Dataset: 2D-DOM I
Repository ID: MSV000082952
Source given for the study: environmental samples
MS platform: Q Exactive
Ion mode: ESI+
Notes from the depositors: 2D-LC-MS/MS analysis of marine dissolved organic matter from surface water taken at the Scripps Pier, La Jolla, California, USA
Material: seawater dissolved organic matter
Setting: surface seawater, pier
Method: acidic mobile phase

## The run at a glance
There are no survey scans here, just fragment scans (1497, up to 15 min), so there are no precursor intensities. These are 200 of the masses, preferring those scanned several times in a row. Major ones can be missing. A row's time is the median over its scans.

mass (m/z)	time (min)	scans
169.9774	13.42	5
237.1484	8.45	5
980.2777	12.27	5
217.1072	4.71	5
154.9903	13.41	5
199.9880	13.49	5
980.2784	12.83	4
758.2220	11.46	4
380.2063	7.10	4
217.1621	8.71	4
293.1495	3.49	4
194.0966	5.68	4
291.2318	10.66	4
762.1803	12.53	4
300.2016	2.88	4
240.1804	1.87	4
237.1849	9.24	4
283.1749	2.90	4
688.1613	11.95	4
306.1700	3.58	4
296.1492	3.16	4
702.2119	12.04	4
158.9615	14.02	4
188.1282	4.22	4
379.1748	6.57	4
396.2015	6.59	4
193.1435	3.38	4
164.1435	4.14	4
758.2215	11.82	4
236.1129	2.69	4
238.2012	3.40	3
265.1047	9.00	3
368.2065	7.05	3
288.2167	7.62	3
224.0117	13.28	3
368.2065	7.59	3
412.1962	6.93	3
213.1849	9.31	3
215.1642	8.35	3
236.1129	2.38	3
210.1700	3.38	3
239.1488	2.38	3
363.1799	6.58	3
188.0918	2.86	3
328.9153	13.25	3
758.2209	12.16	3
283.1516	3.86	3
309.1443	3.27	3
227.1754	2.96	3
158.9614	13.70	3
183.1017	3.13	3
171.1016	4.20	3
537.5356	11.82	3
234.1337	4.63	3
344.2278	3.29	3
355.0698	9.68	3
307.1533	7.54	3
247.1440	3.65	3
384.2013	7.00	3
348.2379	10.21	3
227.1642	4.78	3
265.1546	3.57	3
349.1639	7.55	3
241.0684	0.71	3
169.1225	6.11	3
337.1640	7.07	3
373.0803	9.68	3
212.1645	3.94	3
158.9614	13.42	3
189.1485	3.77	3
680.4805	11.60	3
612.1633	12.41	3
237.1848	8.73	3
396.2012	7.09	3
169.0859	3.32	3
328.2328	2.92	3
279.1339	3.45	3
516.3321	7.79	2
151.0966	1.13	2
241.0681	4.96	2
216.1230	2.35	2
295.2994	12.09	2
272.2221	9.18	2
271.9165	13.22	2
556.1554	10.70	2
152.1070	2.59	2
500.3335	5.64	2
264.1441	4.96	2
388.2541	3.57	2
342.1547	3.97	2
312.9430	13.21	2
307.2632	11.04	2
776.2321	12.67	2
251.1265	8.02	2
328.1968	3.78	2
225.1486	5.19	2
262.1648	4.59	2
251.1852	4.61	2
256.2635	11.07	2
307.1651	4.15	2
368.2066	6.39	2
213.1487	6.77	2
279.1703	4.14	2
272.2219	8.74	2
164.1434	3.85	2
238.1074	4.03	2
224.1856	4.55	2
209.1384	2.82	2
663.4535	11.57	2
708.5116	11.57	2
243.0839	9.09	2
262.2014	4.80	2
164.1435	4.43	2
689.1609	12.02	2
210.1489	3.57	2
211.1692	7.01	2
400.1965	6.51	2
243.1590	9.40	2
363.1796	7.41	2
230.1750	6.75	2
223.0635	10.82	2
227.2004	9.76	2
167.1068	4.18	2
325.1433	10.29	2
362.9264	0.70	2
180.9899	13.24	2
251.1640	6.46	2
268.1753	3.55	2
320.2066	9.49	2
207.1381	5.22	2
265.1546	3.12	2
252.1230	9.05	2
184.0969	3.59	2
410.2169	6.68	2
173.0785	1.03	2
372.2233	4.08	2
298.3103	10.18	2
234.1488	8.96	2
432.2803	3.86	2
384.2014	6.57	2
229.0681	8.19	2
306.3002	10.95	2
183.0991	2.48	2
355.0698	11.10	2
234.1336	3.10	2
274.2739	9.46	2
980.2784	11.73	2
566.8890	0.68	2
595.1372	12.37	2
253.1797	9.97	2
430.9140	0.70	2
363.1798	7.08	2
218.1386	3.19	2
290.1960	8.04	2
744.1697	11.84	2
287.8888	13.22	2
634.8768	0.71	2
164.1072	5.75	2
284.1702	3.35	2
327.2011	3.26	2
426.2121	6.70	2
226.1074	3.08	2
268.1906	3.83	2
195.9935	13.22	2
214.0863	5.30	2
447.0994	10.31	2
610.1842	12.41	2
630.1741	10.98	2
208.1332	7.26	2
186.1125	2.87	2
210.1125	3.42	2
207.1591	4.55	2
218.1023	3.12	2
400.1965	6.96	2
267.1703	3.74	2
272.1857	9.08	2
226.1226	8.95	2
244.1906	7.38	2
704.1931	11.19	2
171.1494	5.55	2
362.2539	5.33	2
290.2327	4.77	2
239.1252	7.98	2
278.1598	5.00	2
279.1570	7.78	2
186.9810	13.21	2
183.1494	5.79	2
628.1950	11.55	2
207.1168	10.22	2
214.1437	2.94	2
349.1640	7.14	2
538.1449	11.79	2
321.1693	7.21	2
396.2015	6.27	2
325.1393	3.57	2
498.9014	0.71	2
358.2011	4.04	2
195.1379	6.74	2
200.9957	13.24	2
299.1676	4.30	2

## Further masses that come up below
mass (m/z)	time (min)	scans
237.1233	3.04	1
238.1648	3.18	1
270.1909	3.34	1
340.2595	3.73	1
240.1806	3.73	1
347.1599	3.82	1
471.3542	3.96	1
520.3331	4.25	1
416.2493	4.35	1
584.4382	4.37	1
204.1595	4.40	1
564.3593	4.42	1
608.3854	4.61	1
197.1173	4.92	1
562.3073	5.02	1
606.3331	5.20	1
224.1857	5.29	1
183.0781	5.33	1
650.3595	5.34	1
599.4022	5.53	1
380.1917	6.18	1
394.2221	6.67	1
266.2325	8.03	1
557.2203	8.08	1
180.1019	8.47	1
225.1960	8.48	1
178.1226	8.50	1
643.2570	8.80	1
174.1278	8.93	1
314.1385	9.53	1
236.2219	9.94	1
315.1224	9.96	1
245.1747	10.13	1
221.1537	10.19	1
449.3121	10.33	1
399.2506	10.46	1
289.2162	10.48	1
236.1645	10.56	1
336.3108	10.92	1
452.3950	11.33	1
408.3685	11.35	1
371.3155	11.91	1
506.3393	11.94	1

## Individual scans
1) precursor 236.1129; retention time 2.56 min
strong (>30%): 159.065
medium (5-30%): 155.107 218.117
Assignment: [M+NH4]+ of C9H14O6, probably triacetin, CC(=O)OCC(COC(C)=O)OC(C)=O. Confidence 0.80.
Peak assignments: m/z 159.065 C7H11O4+ loss of C2H7NO2
Possible structures for C9H14O6 [M+NH4]+ (probability): triacetin, CC(=O)OCC(COC(C)=O)OC(C)=O 0.80; 1,1-diacetyloxypropan-2-yl acetate, CC(=O)OC(C)C(OC(C)=O)OC(C)=O 0.04; not listed 0.16

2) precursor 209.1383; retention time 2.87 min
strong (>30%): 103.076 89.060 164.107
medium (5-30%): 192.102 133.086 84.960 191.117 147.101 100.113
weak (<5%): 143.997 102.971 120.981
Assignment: Tentatively COCCOCCOCCOCCO (C9H20O5, [M+H]+). Confidence 0.67. Likely class: Organooxygen compounds. This scan alone may not settle the call.
Peak assignments: m/z 147.101 C7H15O3+ loss of C2H6O2; m/z 133.086 C6H13O3+ loss of C3H8O2; m/z 103.076 C5H11O2+; m/z 89.060 C4H9O2+
Possible structures for C9H20O5 [M+H]+ (probability): COCCOCCOCCOCCO 0.67; not listed 0.33

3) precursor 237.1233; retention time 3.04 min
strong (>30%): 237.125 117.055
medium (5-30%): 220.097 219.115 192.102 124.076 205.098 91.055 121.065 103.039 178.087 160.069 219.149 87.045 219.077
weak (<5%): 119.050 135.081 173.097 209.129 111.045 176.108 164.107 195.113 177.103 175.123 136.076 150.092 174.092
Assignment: [M+H]+ of C12H16N2O3, probably Cyclobarbital, CCC1(C2=CCCCC2)C(=O)NC(=O)NC1=O. Confidence 0.79.
Peak assignments: m/z 237.125 C12H17N2O3+ (precursor); m/z 220.097 C12H14NO3+ loss of NH3; m/z 209.129 C11H17N2O2+ loss of CO; m/z 205.098 C11H13N2O2+ loss of CH4O; m/z 195.113 C10H15N2O2+ loss of C2H2O; m/z 192.102 C11H14NO2+ loss of CH3NO; m/z 178.087 C10H12NO2+ loss of C2H5NO; m/z 177.103 C10H13N2O+ loss of C2H4O2; m/z 176.108 C11H14NO+ loss of CH3NO2; m/z 175.123 C11H15N2+ loss of CH2O3; m/z 174.092 C11H12NO+ loss of CH5NO2; m/z 164.107 C10H14NO+ loss of C2H3NO2; m/z 150.092 C9H12NO+ loss of C3H5NO2; m/z 136.076 C8H10NO+; m/z 135.081 C9H11O+; m/z 124.076 C7H10NO+; m/z 121.065 C8H9O+; m/z 119.050 C8H7O+; m/z 117.055 C5H9O3+; m/z 111.045 C6H7O2+; m/z 103.039 C4H7O3+; m/z 91.055 C7H7+; m/z 87.045 C4H7O2+
Possible structures for C12H16N2O3 [M+H]+ (probability): Cyclobarbital, CCC1(C2=CCCCC2)C(=O)NC(=O)NC1=O 0.79; 2,5-diamino-1-(4-hydroxyphenyl)hexane-3,4-dione, CC(N)C(=O)C(=O)C(N)Cc1ccc(O)cc1 0.03; not listed 0.18

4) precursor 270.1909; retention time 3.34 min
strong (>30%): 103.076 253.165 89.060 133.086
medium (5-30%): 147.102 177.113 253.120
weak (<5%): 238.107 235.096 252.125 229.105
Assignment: Best structure, with high confidence: 2,5,8,11,14-Pentaoxahexadecan-16-ol, COCCOCCOCCOCCOCCO (C11H24O6, [M+NH4]+). Confidence 0.94.
Peak assignments: m/z 253.165 C11H25O6+ loss of NH3; m/z 177.113 C8H17O4+; m/z 147.102 C7H15O3+ (*CCOCCOCCOC); m/z 133.086 C6H13O3+; m/z 103.076 C5H11O2+ (*CCOCCOC); m/z 89.060 C4H9O2+
Possible structures for C11H24O6 [M+NH4]+ (probability): 2,5,8,11,14-Pentaoxahexadecan-16-ol, COCCOCCOCCOCCOCCO 0.94; not listed 0.06

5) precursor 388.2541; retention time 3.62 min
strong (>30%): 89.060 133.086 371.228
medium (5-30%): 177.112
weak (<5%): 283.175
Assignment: Best structure, with high confidence: Octaethylene glycol, OCCOCCOCCOCCOCCOCCOCCOCCO (C16H34O9, [M+NH4]+). Confidence 0.91. Likely class: Organooxygen compounds.
Peak assignments: m/z 371.228 C16H35O9+ loss of NH3; m/z 283.175 C12H27O7+ (*OCCOCCOCCOCCOCCOCCO); m/z 177.112 C8H17O4+ (*CCOCCOCCOCCO); m/z 133.086 C6H13O3+ (*CCOCCOCCO); m/z 89.060 C4H9O2+ (*CCOCCO)
Possible structures for C16H34O9 [M+NH4]+ (probability): Octaethylene glycol, OCCOCCOCCOCCOCCOCCOCCOCCO 0.91; not listed 0.09

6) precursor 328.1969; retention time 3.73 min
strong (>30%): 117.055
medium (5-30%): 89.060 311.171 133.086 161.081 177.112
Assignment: [M+NH4]+ of C13H26O8, probably COC(=O)COCCOCCOCCOCCOCCO. Confidence 0.73.
Peak assignments: m/z 311.171 C13H27O8+ loss of NH3; m/z 177.112 C8H17O4+ (*CCOCCOCCOCCO); m/z 161.081 C7H13O4+; m/z 133.086 C6H13O3+ (*CCOCCOCCO); m/z 117.055 C5H9O3+; m/z 89.060 C4H9O2+ (*CCOCCO)
Possible structures for C13H26O8 [M+NH4]+ (probability): COC(=O)COCCOCCOCCOCCOCCO 0.73; not listed 0.27

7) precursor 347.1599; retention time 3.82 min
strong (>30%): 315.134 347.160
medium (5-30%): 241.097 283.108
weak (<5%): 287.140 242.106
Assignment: [M+H]+ of C18H22N2O5; a weak lead is COc1cc(-c2nc3c(n2O)C(=O)CC(C)(C)C3)cc(OC)c1OC or something close to it. Confidence 0.52.
Peak assignments: m/z 347.160 C18H23N2O5+ (precursor); m/z 315.134 C17H19N2O4+ loss of CH4O; m/z 287.140 C16H19N2O3+ loss of C2H4O2; m/z 283.108 C16H15N2O3+; m/z 241.097 C14H13N2O2+

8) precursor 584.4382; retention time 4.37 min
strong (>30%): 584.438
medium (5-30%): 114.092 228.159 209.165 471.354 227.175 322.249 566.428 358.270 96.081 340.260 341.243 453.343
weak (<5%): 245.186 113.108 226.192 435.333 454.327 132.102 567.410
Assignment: [M+H]+ of C30H57N5O6, probably NCCCCCC(=O)NCCCCCC(=O)NCCCCCC(=O)NCCCCCC(=O)NCCCCCC(=O)O. Confidence 0.80. Likely class: Fatty Acyls.
Peak assignments: m/z 584.438 C30H58N5O6+ (precursor); m/z 566.428 C30H56N5O5+ loss of H2O; m/z 471.354 C24H47N4O5+ (*NCCCCCC(=O)NCCCCCC(=O)NCCCCCC(=O)NCCCCCC(=O)O); m/z 454.327 C24H44N3O5+ (*CCCCCC(=O)NCCCCCC(=O)NCCCCCC(=O)NCCCCCC(=O)O); m/z 453.343 C24H45N4O4+ (*C(=O)CCCCCNC(=O)CCCCCNC(=O)CCCCCNC(=O)CCCCCN); m/z 435.333 C24H43N4O3+; m/z 358.270 C18H36N3O4+ (*NCCCCCC(=O)NCCCCCC(=O)NCCCCCC(=O)O); m/z 341.243 C18H33N2O4+ (*CCCCCC(=O)NCCCCCC(=O)NCCCCCC(=O)O); m/z 340.260 C18H34N3O3+ (*C(=O)CCCCCNC(=O)CCCCCNC(=O)CCCCCN); m/z 322.249 C18H32N3O2+; m/z 245.186 C12H25N2O3+ (*NCCCCCC(=O)NCCCCCC(=O)O); m/z 228.159 C12H22NO3+ (*CCCCCC(=O)NCCCCCC(=O)O); m/z 227.175 C12H23N2O2+ (*C(=O)CCCCCNC(=O)CCCCCN); m/z 226.192 C12H24N3O+; m/z 209.165 C12H21N2O+; m/z 132.102 C6H14NO2+ (*NCCCCCC(=O)O); m/z 114.092 C6H12NO+ (*C(=O)CCCCCN); m/z 113.108 C6H13N2+; m/z 96.081 C6H10N+
Possible structures for C30H57N5O6 [M+H]+ (probability): NCCCCCC(=O)NCCCCCC(=O)NCCCCCC(=O)NCCCCCC(=O)NCCCCCC(=O)O 0.80; not listed 0.20

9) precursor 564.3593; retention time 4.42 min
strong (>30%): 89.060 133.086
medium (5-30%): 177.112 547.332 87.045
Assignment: C24H50O13, seen as [M+NH4]+. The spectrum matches dodecaethylene glycol, OCCOCCOCCOCCOCCOCCOCCOCCOCCOCCOCCOCCO (MSI level 2). (Organic oxygen compounds > Organooxygen compounds).
Peak assignments: m/z 547.332 C24H51O13+ loss of NH3; m/z 177.112 C8H17O4+ (*CCOCCOCCOCCO); m/z 133.086 C6H13O3+ (*CCOCCOCCO); m/z 89.060 C4H9O2+ (*CCOCCO); m/z 87.045 C4H7O2+

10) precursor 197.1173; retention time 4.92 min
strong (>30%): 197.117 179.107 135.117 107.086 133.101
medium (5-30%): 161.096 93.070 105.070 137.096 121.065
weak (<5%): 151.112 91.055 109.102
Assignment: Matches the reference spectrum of Loliolide. Formula C11H16O3, ion [M+H]+, structure C1(C)(C)CC(O)CC2(C)OC(=O)C=C12.
Peak assignments: m/z 197.117 C11H17O3+ (precursor); m/z 179.107 C11H15O2+ loss of H2O; m/z 161.096 C11H13O+ loss of 2 H2O; m/z 151.112 C10H15O+ loss of CH2O2; m/z 137.096 C9H13O+ loss of C2H4O2; m/z 135.117 C10H15+ loss of CH2O3; m/z 133.101 C10H13+ loss of CH2O2 + H2O; m/z 121.065 C8H9O+ loss of C3H8O2; m/z 109.102 C8H13+ loss of C3H4O3; m/z 107.086 C8H11+ loss of C3H6O3; m/z 105.070 C8H9+ loss of C3H8O3; m/z 93.070 C7H9+; m/z 91.055 C7H7+

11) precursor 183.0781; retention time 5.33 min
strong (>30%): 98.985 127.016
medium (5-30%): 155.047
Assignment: Best structure, with high confidence: Triethyl phosphate, CCOP(=O)(OCC)OCC (C6H15O4P, [M+H]+). Confidence 0.98. Likely class: Organic phosphoric acids and derivatives.
Peak assignments: m/z 155.047 C4H12O4P+ loss of C2H4; m/z 127.016 C2H8O4P+ loss of C4H8; m/z 98.985 H4O4P+ loss of C6H12
Possible structures for C6H15O4P [M+H]+ (probability): Triethyl phosphate, CCOP(=O)(OCC)OCC 0.98; not listed 0.02

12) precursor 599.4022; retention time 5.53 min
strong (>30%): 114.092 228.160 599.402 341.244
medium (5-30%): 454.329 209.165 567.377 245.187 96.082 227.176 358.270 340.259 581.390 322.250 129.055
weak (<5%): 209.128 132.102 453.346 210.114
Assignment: Tentatively O=C(O)CCCCCNC(=O)CCCCCNC(=O)CCCCCNC(=O)CCCCCNC(=O)CCCCC(=O)O (C30H54N4O8, [M+H]+). Confidence 0.52.
Peak assignments: m/z 599.402 C30H55N4O8+ (precursor); m/z 567.377 C29H51N4O7+ loss of CH4O; m/z 454.329 C24H44N3O5+; m/z 453.346 C24H45N4O4+; m/z 358.270 C18H36N3O4+; m/z 341.244 C18H33N2O4+; m/z 322.250 C18H32N3O2+; m/z 245.187 C12H25N2O3+; m/z 228.160 C12H22NO3+; m/z 227.176 C12H23N2O2+; m/z 210.114 C11H16NO3+; m/z 209.165 C12H21N2O+; m/z 209.128 C11H17N2O2+; m/z 132.102 C6H14NO2+; m/z 129.055 C6H9O3+; m/z 114.092 C6H12NO+; m/z 96.082 C6H10N+
Possible structures for C30H54N4O8 [M+H]+ (probability): O=C(O)CCCCCNC(=O)CCCCCNC(=O)CCCCCNC(=O)CCCCCNC(=O)CCCCC(=O)O 0.52; not listed 0.48

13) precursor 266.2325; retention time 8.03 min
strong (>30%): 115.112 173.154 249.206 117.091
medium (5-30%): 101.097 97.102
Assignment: [M+NH4]+ of C13H28O4, probably Tri(propylene glycol) butyl ether, CCCCOCC(C)OCC(C)OCC(C)O. Confidence 0.71. Likely class: Organooxygen compounds.
Peak assignments: m/z 249.206 C13H29O4+ loss of NH3; m/z 173.154 C10H21O2+ (*C(C)COC(C)COCCCC); m/z 117.091 C6H13O2+ (*CC(C)OCC(C)O); m/z 115.112 C7H15O+ (*C(C)COCCCC); m/z 101.097 C6H13O+; m/z 97.102 C7H13+
Possible structures for C13H28O4 [M+NH4]+ (probability): Tri(propylene glycol) butyl ether, CCCCOCC(C)OCC(C)OCC(C)O 0.71; 3-[3-(3-butoxypropoxy)propoxy]propan-1-ol, CCCCOCCCOCCCOCCCO 0.08; not listed 0.21

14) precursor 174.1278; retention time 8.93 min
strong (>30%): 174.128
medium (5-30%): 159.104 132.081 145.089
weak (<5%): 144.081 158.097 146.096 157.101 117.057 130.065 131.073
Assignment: Formula C12H15N, ion [M+H]+. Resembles 2,2,4-Trimethyl-1,2-dihydroquinoline (CC1=CC(C)(C)Nc2ccccc21) but not peak for peak; possibly an isomer. Compound class: Quinolines and derivatives.
Peak assignments: m/z 174.128 C12H16N+ (precursor); m/z 159.104 C11H13N+•; m/z 158.097 C11H12N+ loss of CH4; m/z 145.089 C10H11N+•; m/z 144.081 C10H10N+ loss of C2H6; m/z 132.081 C9H10N+ loss of C3H6

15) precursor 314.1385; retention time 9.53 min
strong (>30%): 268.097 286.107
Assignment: [M+H]+ of C18H19NO4, probably Coumarin 314, CCOC(=O)c1cc2cc3c4c(c2oc1=O)CCCN4CCC3. Confidence 0.89. Likely class: Coumarins and derivatives.
Peak assignments: m/z 286.107 C16H16NO4+ loss of C2H4; m/z 268.097 C16H14NO3+ loss of C2H6O
Possible structures for C18H19NO4 [M+H]+ (probability): Coumarin 314, CCOC(=O)c1cc2cc3c4c(c2oc1=O)CCCN4CCC3 0.89; not listed 0.11

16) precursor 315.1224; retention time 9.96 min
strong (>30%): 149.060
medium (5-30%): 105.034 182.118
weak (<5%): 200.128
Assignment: [M+H]+ of C18H18O5, probably Diethylene glycol dibenzoate, O=C(OCCOCCOC(=O)c1ccccc1)c1ccccc1. Confidence 0.83.
Peak assignments: m/z 149.060 C9H9O2+ (*CCOC(=O)c1ccccc1); m/z 105.034 C7H5O+ benzoyl
Possible structures for C18H18O5 [M+H]+ (probability): Diethylene glycol dibenzoate, O=C(OCCOCCOC(=O)c1ccccc1)c1ccccc1 0.83; not listed 0.17

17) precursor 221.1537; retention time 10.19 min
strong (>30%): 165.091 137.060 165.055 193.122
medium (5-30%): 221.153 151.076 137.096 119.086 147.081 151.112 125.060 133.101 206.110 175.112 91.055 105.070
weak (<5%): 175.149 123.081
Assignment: Tentatively 2,6-Di-tert-butyl-1,4-benzoquinone, CC(C)(C)C1=CC(=O)C=C(C(C)(C)C)C1=O (C14H20O2, [M+H]+). Confidence 0.61.
Peak assignments: m/z 221.153 C14H21O2+ (precursor); m/z 193.122 C12H17O2+ loss of C2H4; m/z 175.149 C13H19+ loss of CH2O2; m/z 175.112 C12H15O+ loss of C2H6O; m/z 165.091 C10H13O2+ loss of C4H8; m/z 151.112 C10H15O+ loss of C4H6O; m/z 151.076 C9H11O2+ loss of C5H10; m/z 147.081 C10H11O+ loss of C4H10O; m/z 137.096 C9H13O+ loss of C5H8O; m/z 137.060 C8H9O2+ loss of C6H12; m/z 133.101 C10H13+ loss of C4H8O2; m/z 125.060 C7H9O2+ loss of C7H12; m/z 123.081 C8H11O+ loss of C6H10O; m/z 119.086 C9H11+; m/z 105.070 C8H9+; m/z 91.055 C7H7+
Possible structures for C14H20O2 [M+H]+ (probability): 2,6-Di-tert-butyl-1,4-benzoquinone, CC(C)(C)C1=CC(=O)C=C(C(C)(C)C)C1=O 0.61; CC(C)(C)C1=CC(=O)C(C(C)(C)C)=CC1=O 0.07; 2,2,5,7,8-Pentamethyl-6-chromanol, Cc1c(C)c2c(c(C)c1O)CCC(C)(C)O2 0.06; 2,6-di(butan-2-yl)cyclohexa-2,5-diene-1,4-dione, CCC(C)C1=CC(=O)C=C(C(C)CC)C1=O 0.04; not listed 0.22

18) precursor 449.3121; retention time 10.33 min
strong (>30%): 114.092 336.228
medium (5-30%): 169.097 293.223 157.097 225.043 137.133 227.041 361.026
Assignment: Tentatively CC1(C)CC(NC(=O)N2CCCCCC2=O)CC(C)(CNC(=O)N2CCCCCC2=O)C1 (C24H40N4O4, [M+H]+). Confidence 0.60. Likely class: Azepanes.
Peak assignments: m/z 336.228 C18H30N3O3+; m/z 293.223 C17H29N2O2+; m/z 169.097 C8H13N2O2+; m/z 157.097 C7H13N2O2+; m/z 137.133 C10H17+; m/z 114.092 C6H12NO+
Possible structures for C24H40N4O4 [M+H]+ (probability): CC1(C)CC(NC(=O)N2CCCCCC2=O)CC(C)(CNC(=O)N2CCCCCC2=O)C1 0.60; not listed 0.40

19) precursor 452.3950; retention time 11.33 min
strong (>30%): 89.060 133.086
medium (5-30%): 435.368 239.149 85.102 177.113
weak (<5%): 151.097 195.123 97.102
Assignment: [M+NH4]+ of C24H50O6; a weak lead is CCCCCCCCCCCCCCOCCOCCOCCOCCOCCO or something close to it. Confidence 0.54. Likely class: Organooxygen compounds.
Peak assignments: m/z 435.368 C24H51O6+ loss of NH3; m/z 239.149 C10H23O6+; m/z 195.123 C8H19O5+; m/z 151.097 C6H15O4+; m/z 97.102 C7H13+; m/z 85.102 C6H13+

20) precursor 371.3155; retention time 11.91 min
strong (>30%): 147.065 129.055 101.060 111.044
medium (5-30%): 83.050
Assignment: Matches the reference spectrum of Di(2-ethylhexyl) adipate. Formula C22H42O4, ion [M+H]+, structure CCCCC(CC)COC(=O)CCCCC(=O)OCC(CC)CCCC. No standard was run, so an isomer is possible. (Lipids and lipid-like molecules / Fatty Acyls).
Peak assignments: m/z 147.065 C6H11O4+; m/z 129.055 C6H9O3+; m/z 111.044 C6H7O2+; m/z 101.060 C5H9O2+

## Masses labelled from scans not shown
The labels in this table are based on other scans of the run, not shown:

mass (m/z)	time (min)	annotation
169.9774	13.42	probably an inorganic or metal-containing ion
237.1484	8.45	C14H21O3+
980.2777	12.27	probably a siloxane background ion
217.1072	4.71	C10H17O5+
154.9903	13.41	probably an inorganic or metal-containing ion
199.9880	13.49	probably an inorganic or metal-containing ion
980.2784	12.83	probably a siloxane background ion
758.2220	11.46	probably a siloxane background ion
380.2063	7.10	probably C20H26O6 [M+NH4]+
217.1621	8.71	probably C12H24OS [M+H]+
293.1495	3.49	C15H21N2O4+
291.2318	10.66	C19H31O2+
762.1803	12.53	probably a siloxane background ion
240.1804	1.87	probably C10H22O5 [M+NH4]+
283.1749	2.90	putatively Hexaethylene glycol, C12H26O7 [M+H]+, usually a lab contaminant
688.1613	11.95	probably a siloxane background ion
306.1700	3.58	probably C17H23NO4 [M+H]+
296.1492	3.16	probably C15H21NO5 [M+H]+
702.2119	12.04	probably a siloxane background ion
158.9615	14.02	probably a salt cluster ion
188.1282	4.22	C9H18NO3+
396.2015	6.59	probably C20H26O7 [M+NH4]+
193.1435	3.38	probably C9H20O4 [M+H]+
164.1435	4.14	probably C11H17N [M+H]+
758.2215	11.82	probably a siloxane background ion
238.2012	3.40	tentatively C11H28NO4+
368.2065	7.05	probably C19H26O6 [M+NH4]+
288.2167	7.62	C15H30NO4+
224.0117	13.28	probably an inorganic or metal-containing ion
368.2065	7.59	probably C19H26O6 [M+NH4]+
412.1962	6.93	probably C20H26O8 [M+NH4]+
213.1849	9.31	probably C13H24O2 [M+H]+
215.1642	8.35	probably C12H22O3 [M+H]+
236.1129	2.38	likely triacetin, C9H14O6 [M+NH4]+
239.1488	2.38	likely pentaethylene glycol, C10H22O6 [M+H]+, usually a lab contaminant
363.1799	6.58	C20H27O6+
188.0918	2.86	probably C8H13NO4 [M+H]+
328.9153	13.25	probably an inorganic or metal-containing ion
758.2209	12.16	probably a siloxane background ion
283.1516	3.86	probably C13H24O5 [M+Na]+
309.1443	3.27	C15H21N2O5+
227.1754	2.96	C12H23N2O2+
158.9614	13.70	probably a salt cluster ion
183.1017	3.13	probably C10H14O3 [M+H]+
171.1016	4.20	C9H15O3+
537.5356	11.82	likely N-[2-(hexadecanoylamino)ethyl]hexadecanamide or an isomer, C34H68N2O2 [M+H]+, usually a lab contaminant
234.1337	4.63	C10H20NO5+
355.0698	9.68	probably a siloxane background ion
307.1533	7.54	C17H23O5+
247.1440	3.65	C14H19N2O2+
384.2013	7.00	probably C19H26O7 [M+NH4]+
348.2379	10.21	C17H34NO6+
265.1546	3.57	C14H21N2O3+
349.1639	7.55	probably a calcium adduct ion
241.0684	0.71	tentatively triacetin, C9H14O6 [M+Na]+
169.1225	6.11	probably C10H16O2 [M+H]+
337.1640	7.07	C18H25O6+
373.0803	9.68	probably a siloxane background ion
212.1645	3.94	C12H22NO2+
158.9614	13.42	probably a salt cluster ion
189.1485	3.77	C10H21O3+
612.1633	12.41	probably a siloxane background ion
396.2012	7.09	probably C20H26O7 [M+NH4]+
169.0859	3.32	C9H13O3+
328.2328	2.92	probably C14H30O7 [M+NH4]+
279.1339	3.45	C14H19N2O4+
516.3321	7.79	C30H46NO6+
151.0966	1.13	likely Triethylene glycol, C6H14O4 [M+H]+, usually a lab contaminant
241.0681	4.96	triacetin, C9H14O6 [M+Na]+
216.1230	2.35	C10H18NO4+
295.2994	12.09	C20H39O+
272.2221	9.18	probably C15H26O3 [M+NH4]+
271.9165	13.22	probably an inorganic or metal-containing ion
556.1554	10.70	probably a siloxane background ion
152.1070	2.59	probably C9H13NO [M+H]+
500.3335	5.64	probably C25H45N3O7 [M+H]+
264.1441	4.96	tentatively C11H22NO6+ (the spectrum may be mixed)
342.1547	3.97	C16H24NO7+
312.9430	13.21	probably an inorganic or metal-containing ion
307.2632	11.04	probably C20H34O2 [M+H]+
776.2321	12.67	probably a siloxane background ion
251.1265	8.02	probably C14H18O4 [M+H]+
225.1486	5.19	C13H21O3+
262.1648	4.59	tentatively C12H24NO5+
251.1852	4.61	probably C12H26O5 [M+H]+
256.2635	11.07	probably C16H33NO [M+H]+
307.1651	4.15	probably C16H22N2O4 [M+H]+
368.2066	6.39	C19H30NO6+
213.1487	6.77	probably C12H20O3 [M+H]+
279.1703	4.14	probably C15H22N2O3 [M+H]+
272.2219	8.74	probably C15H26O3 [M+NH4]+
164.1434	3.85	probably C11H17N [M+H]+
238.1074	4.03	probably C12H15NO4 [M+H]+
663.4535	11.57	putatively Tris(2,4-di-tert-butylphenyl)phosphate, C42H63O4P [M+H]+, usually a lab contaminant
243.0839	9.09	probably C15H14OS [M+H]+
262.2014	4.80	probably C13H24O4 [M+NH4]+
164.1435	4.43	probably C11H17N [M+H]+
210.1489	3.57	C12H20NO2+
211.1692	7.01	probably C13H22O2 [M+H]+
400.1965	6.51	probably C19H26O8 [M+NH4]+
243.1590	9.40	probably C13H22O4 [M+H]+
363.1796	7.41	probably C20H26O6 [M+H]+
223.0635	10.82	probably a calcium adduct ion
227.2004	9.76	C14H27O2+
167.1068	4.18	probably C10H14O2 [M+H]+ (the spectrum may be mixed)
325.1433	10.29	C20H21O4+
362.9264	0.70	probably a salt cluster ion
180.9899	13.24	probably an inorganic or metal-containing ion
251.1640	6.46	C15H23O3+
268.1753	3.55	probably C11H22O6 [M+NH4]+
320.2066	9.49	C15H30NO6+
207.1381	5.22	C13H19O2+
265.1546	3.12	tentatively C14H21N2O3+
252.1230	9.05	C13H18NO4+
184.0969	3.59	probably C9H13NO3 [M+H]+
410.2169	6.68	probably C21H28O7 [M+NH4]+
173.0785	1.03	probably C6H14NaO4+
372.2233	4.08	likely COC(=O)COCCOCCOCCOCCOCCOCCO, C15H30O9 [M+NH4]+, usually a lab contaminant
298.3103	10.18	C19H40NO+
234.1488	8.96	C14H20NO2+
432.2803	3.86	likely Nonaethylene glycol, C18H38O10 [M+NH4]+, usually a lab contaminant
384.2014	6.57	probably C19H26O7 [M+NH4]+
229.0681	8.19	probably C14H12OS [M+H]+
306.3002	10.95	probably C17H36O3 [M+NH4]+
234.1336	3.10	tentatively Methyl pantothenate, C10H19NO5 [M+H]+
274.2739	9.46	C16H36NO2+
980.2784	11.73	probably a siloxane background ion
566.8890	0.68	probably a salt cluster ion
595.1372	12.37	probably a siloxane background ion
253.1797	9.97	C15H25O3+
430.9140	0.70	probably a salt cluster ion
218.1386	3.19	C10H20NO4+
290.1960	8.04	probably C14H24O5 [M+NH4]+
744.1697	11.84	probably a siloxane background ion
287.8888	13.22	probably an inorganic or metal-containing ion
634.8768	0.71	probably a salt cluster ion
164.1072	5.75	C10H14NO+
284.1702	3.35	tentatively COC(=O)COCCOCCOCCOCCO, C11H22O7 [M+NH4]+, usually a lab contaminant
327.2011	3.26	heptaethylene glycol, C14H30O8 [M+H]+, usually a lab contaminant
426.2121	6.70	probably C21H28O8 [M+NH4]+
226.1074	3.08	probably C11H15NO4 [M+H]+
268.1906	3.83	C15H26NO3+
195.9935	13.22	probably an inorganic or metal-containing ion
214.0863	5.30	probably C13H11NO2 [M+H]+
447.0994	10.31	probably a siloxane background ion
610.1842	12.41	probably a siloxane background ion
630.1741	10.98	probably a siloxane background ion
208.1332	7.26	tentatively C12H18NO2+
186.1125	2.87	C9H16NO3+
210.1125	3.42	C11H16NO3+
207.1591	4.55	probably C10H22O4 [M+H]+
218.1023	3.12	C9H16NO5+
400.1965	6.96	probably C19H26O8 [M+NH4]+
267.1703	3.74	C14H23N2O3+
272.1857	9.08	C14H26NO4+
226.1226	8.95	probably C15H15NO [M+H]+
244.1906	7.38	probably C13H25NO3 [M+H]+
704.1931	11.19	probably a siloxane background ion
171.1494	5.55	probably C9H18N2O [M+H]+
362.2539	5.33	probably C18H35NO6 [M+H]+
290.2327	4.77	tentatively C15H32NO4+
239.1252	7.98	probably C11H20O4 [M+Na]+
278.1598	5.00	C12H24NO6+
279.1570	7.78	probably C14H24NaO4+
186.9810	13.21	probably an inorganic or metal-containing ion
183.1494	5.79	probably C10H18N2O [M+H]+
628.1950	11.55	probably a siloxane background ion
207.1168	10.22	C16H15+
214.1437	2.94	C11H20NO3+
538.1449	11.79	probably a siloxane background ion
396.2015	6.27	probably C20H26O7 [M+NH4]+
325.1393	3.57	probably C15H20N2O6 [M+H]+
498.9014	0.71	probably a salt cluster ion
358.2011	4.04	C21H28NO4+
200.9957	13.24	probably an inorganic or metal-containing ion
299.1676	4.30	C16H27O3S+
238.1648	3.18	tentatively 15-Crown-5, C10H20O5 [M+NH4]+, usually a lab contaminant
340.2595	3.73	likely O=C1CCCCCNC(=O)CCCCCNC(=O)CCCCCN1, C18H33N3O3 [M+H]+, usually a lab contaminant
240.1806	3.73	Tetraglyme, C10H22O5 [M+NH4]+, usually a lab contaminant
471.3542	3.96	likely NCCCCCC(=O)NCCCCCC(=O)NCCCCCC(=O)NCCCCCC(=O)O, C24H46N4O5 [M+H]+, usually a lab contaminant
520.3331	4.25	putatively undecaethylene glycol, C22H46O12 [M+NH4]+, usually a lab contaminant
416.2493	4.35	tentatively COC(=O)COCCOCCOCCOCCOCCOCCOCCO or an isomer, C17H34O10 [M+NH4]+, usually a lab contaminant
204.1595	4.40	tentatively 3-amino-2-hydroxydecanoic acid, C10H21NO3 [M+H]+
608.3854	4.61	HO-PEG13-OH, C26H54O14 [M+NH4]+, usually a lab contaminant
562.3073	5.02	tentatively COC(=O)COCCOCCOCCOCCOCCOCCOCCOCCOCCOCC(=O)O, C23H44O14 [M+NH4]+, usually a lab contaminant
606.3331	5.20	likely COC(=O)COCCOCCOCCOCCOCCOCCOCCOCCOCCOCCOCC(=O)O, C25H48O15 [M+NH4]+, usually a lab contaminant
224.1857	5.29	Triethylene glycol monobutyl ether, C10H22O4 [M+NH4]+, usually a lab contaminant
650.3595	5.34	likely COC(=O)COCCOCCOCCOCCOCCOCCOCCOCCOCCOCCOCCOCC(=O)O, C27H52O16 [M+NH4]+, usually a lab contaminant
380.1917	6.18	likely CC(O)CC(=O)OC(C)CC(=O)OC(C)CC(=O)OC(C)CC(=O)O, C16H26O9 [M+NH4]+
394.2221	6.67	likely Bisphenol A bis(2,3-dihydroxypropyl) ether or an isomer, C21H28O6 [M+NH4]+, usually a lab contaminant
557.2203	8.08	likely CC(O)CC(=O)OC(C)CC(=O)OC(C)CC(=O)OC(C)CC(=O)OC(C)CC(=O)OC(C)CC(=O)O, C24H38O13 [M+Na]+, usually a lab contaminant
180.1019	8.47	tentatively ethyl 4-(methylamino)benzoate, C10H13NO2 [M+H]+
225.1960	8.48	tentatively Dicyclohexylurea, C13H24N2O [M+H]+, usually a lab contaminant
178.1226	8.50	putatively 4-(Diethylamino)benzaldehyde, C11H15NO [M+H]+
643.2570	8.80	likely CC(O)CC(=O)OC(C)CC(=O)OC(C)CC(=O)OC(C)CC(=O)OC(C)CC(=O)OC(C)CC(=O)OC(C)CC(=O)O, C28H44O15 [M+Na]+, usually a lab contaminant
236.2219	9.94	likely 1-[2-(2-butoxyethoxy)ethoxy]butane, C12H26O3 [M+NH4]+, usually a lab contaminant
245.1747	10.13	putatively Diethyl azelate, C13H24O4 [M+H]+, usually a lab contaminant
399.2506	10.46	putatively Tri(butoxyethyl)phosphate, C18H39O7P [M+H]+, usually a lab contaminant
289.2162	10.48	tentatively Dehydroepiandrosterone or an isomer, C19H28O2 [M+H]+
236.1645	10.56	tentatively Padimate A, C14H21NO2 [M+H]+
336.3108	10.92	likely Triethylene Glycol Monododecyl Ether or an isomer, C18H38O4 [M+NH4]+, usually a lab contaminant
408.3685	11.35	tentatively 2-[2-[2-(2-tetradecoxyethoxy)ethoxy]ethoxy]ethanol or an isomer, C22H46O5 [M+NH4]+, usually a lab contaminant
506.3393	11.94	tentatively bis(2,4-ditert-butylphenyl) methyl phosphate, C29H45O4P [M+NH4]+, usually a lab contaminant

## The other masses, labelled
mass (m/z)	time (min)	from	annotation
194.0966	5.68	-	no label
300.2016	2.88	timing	probably [M+NH4]+ of the molecule that gives 283.1749 (putatively Hexaethylene glycol), usually a lab contaminant
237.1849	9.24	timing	probably [M+H-H2O]+ of the molecule that gives 272.2221 (C15H26O3)
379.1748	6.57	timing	probably [M+H]+ of the molecule that gives 396.2015 (C20H26O7)
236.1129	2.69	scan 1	likely triacetin, C9H14O6 [M+NH4]+
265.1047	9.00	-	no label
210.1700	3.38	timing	probably [M+NH4]+ of the molecule that gives 193.1435 (C9H20O4)
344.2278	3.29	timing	probably [M+NH4]+ of the molecule that gives 327.2011 (heptaethylene glycol), usually a lab contaminant
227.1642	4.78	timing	probably [M+H-H2O]+ of the molecule that gives 262.2014 (C13H24O4)
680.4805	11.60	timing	probably [M+NH4]+ of the molecule that gives 663.4535 (putatively Tris(2,4-di-tert-butylphenyl)phosphate), usually a lab contaminant
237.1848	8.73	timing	probably [M+H-H2O]+ of the molecule that gives 272.2219 (C15H26O3)
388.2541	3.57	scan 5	Octaethylene glycol, C16H34O9 [M+NH4]+, usually a lab contaminant
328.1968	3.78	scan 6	likely COC(=O)COCCOCCOCCOCCOCCO, C13H26O8 [M+NH4]+, usually a lab contaminant
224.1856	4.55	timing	probably [M+NH4]+ of the molecule that gives 207.1591 (C10H22O4)
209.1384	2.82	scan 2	tentatively COCCOCCOCCOCCO, C9H20O5 [M+H]+, usually a lab contaminant
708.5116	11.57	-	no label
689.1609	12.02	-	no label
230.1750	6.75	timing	probably [M+NH4]+ of the molecule that gives 213.1487 (C12H20O3)
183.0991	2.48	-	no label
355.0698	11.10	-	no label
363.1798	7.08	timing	probably [M+H]+ of the molecule that gives 380.2063 (C20H26O6)
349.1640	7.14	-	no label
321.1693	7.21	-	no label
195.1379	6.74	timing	probably [M+H-H2O]+ of the molecule that gives 213.1487 (C12H20O3)
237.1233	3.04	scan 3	likely Cyclobarbital, C12H16N2O3 [M+H]+
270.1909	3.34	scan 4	2,5,8,11,14-Pentaoxahexadecan-16-ol, C11H24O6 [M+NH4]+, usually a lab contaminant
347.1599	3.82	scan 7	tentatively COc1cc(-c2nc3c(n2O)C(=O)CC(C)(C)C3)cc(OC)c1OC or an isomer, C18H22N2O5 [M+H]+
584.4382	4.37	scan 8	likely NCCCCCC(=O)NCCCCCC(=O)NCCCCCC(=O)NCCCCCC(=O)NCCCCCC(=O)O, C30H57N5O6 [M+H]+, usually a lab contaminant
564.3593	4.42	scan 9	putatively dodecaethylene glycol, C24H50O13 [M+NH4]+, usually a lab contaminant
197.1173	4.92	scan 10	putatively Loliolide, C11H16O3 [M+H]+
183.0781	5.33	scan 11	Triethyl phosphate, C6H15O4P [M+H]+, usually a lab contaminant
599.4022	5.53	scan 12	tentatively O=C(O)CCCCCNC(=O)CCCCCNC(=O)CCCCCNC(=O)CCCCCNC(=O)CCCCC(=O)O, C30H54N4O8 [M+H]+, usually a lab contaminant
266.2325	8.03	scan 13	likely Tri(propylene glycol) butyl ether, C13H28O4 [M+NH4]+, usually a lab contaminant
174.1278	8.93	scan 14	tentatively 2,2,4-Trimethyl-1,2-dihydroquinoline or an isomer, C12H15N [M+H]+, usually a lab contaminant
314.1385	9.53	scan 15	likely Coumarin 314, C18H19NO4 [M+H]+, usually a lab contaminant
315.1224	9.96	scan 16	likely Diethylene glycol dibenzoate, C18H18O5 [M+H]+, usually a lab contaminant
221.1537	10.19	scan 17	tentatively 2,6-Di-tert-butyl-1,4-benzoquinone, C14H20O2 [M+H]+, usually a lab contaminant
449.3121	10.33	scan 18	tentatively CC1(C)CC(NC(=O)N2CCCCCC2=O)CC(C)(CNC(=O)N2CCCCCC2=O)C1, C24H40N4O4 [M+H]+, usually a lab contaminant
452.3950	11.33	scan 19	tentatively CCCCCCCCCCCCCCOCCOCCOCCOCCOCCO or an isomer, C24H50O6 [M+NH4]+, usually a lab contaminant
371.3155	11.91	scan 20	putatively Di(2-ethylhexyl) adipate, C22H42O4 [M+H]+, usually a lab contaminant

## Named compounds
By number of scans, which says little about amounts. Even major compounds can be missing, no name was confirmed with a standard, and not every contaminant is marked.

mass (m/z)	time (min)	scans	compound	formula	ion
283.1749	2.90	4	putatively Hexaethylene glycol, usually a lab contaminant	C12H26O7	[M+H]+
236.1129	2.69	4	likely triacetin	C9H14O6	[M+NH4]+
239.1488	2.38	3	likely pentaethylene glycol, usually a lab contaminant	C10H22O6	[M+H]+
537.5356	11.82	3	likely N-[2-(hexadecanoylamino)ethyl]hexadecanamide or an isomer, usually a lab contaminant	C34H68N2O2	[M+H]+
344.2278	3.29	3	heptaethylene glycol, usually a lab contaminant	C14H30O8	probably [M+NH4]+
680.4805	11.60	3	putatively Tris(2,4-di-tert-butylphenyl)phosphate, usually a lab contaminant	C42H63O4P	probably [M+NH4]+
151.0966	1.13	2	likely Triethylene glycol, usually a lab contaminant	C6H14O4	[M+H]+
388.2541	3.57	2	Octaethylene glycol, usually a lab contaminant	C16H34O9	[M+NH4]+
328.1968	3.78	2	likely COC(=O)COCCOCCOCCOCCOCCO, usually a lab contaminant	C13H26O8	[M+NH4]+
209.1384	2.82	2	tentatively COCCOCCOCCOCCO, usually a lab contaminant	C9H20O5	[M+H]+
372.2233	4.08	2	likely COC(=O)COCCOCCOCCOCCOCCOCCO, usually a lab contaminant	C15H30O9	[M+NH4]+
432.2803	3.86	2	likely Nonaethylene glycol, usually a lab contaminant	C18H38O10	[M+NH4]+
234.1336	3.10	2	tentatively Methyl pantothenate	C10H19NO5	[M+H]+
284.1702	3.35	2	tentatively COC(=O)COCCOCCOCCOCCO, usually a lab contaminant	C11H22O7	[M+NH4]+
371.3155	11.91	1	putatively Di(2-ethylhexyl) adipate, usually a lab contaminant	C22H42O4	[M+H]+
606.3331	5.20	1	likely COC(=O)COCCOCCOCCOCCOCCOCCOCCOCCOCCOCCOCC(=O)O, usually a lab contaminant	C25H48O15	[M+NH4]+
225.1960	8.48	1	tentatively Dicyclohexylurea, usually a lab contaminant	C13H24N2O	[M+H]+
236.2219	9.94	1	likely 1-[2-(2-butoxyethoxy)ethoxy]butane, usually a lab contaminant	C12H26O3	[M+NH4]+
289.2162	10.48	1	tentatively Dehydroepiandrosterone or an isomer	C19H28O2	[M+H]+
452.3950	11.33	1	tentatively CCCCCCCCCCCCCCOCCOCCOCCOCCOCCO or an isomer, usually a lab contaminant	C24H50O6	[M+NH4]+
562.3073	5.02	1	tentatively COC(=O)COCCOCCOCCOCCOCCOCCOCCOCCOCCOCC(=O)O, usually a lab contaminant	C23H44O14	[M+NH4]+
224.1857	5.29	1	Triethylene glycol monobutyl ether, usually a lab contaminant	C10H22O4	[M+NH4]+
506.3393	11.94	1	tentatively bis(2,4-ditert-butylphenyl) methyl phosphate, usually a lab contaminant	C29H45O4P	[M+NH4]+
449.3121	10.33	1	tentatively CC1(C)CC(NC(=O)N2CCCCCC2=O)CC(C)(CNC(=O)N2CCCCCC2=O)C1, usually a lab contaminant	C24H40N4O4	[M+H]+
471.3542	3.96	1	likely NCCCCCC(=O)NCCCCCC(=O)NCCCCCC(=O)NCCCCCC(=O)O, usually a lab contaminant	C24H46N4O5	[M+H]+
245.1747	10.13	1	putatively Diethyl azelate, usually a lab contaminant	C13H24O4	[M+H]+
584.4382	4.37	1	likely NCCCCCC(=O)NCCCCCC(=O)NCCCCCC(=O)NCCCCCC(=O)NCCCCCC(=O)O, usually a lab contaminant	C30H57N5O6	[M+H]+
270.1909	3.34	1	2,5,8,11,14-Pentaoxahexadecan-16-ol, usually a lab contaminant	C11H24O6	[M+NH4]+
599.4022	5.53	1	tentatively O=C(O)CCCCCNC(=O)CCCCCNC(=O)CCCCCNC(=O)CCCCCNC(=O)CCCCC(=O)O, usually a lab contaminant	C30H54N4O8	[M+H]+
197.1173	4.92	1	putatively Loliolide	C11H16O3	[M+H]+
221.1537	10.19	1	tentatively 2,6-Di-tert-butyl-1,4-benzoquinone, usually a lab contaminant	C14H20O2	[M+H]+
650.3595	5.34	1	likely COC(=O)COCCOCCOCCOCCOCCOCCOCCOCCOCCOCCOCCOCC(=O)O, usually a lab contaminant	C27H52O16	[M+NH4]+
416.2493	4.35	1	tentatively COC(=O)COCCOCCOCCOCCOCCOCCOCCO or an isomer, usually a lab contaminant	C17H34O10	[M+NH4]+
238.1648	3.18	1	tentatively 15-Crown-5, usually a lab contaminant	C10H20O5	[M+NH4]+
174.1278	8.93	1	tentatively 2,2,4-Trimethyl-1,2-dihydroquinoline or an isomer, usually a lab contaminant	C12H15N	[M+H]+
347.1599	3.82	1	tentatively COc1cc(-c2nc3c(n2O)C(=O)CC(C)(C)C3)cc(OC)c1OC or an isomer	C18H22N2O5	[M+H]+
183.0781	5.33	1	Triethyl phosphate, usually a lab contaminant	C6H15O4P	[M+H]+
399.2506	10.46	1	putatively Tri(butoxyethyl)phosphate, usually a lab contaminant	C18H39O7P	[M+H]+
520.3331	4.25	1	putatively undecaethylene glycol, usually a lab contaminant	C22H46O12	[M+NH4]+
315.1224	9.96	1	likely Diethylene glycol dibenzoate, usually a lab contaminant	C18H18O5	[M+H]+
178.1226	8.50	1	putatively 4-(Diethylamino)benzaldehyde	C11H15NO	[M+H]+
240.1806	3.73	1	Tetraglyme, usually a lab contaminant	C10H22O5	[M+NH4]+
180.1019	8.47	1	tentatively ethyl 4-(methylamino)benzoate	C10H13NO2	[M+H]+
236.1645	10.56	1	tentatively Padimate A	C14H21NO2	[M+H]+
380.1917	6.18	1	likely CC(O)CC(=O)OC(C)CC(=O)OC(C)CC(=O)OC(C)CC(=O)O	C16H26O9	[M+NH4]+
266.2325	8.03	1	likely Tri(propylene glycol) butyl ether, usually a lab contaminant	C13H28O4	[M+NH4]+
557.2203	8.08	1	likely CC(O)CC(=O)OC(C)CC(=O)OC(C)CC(=O)OC(C)CC(=O)OC(C)CC(=O)OC(C)CC(=O)O, usually a lab contaminant	C24H38O13	[M+Na]+
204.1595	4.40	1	tentatively 3-amino-2-hydroxydecanoic acid	C10H21NO3	[M+H]+
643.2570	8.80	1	likely CC(O)CC(=O)OC(C)CC(=O)OC(C)CC(=O)OC(C)CC(=O)OC(C)CC(=O)OC(C)CC(=O)OC(C)CC(=O)O, usually a lab contaminant	C28H44O15	[M+Na]+
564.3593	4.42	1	putatively dodecaethylene glycol, usually a lab contaminant	C24H50O13	[M+NH4]+
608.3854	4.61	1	HO-PEG13-OH, usually a lab contaminant	C26H54O14	[M+NH4]+
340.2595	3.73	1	likely O=C1CCCCCNC(=O)CCCCCNC(=O)CCCCCN1, usually a lab contaminant	C18H33N3O3	[M+H]+
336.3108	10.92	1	likely Triethylene Glycol Monododecyl Ether or an isomer, usually a lab contaminant	C18H38O4	[M+NH4]+
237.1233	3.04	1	likely Cyclobarbital	C12H16N2O3	[M+H]+
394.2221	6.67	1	likely Bisphenol A bis(2,3-dihydroxypropyl) ether or an isomer, usually a lab contaminant	C21H28O6	[M+NH4]+
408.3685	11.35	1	tentatively 2-[2-[2-(2-tetradecoxyethoxy)ethoxy]ethoxy]ethanol or an isomer, usually a lab contaminant	C22H46O5	[M+NH4]+
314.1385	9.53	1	likely Coumarin 314, usually a lab contaminant	C18H19NO4	[M+H]+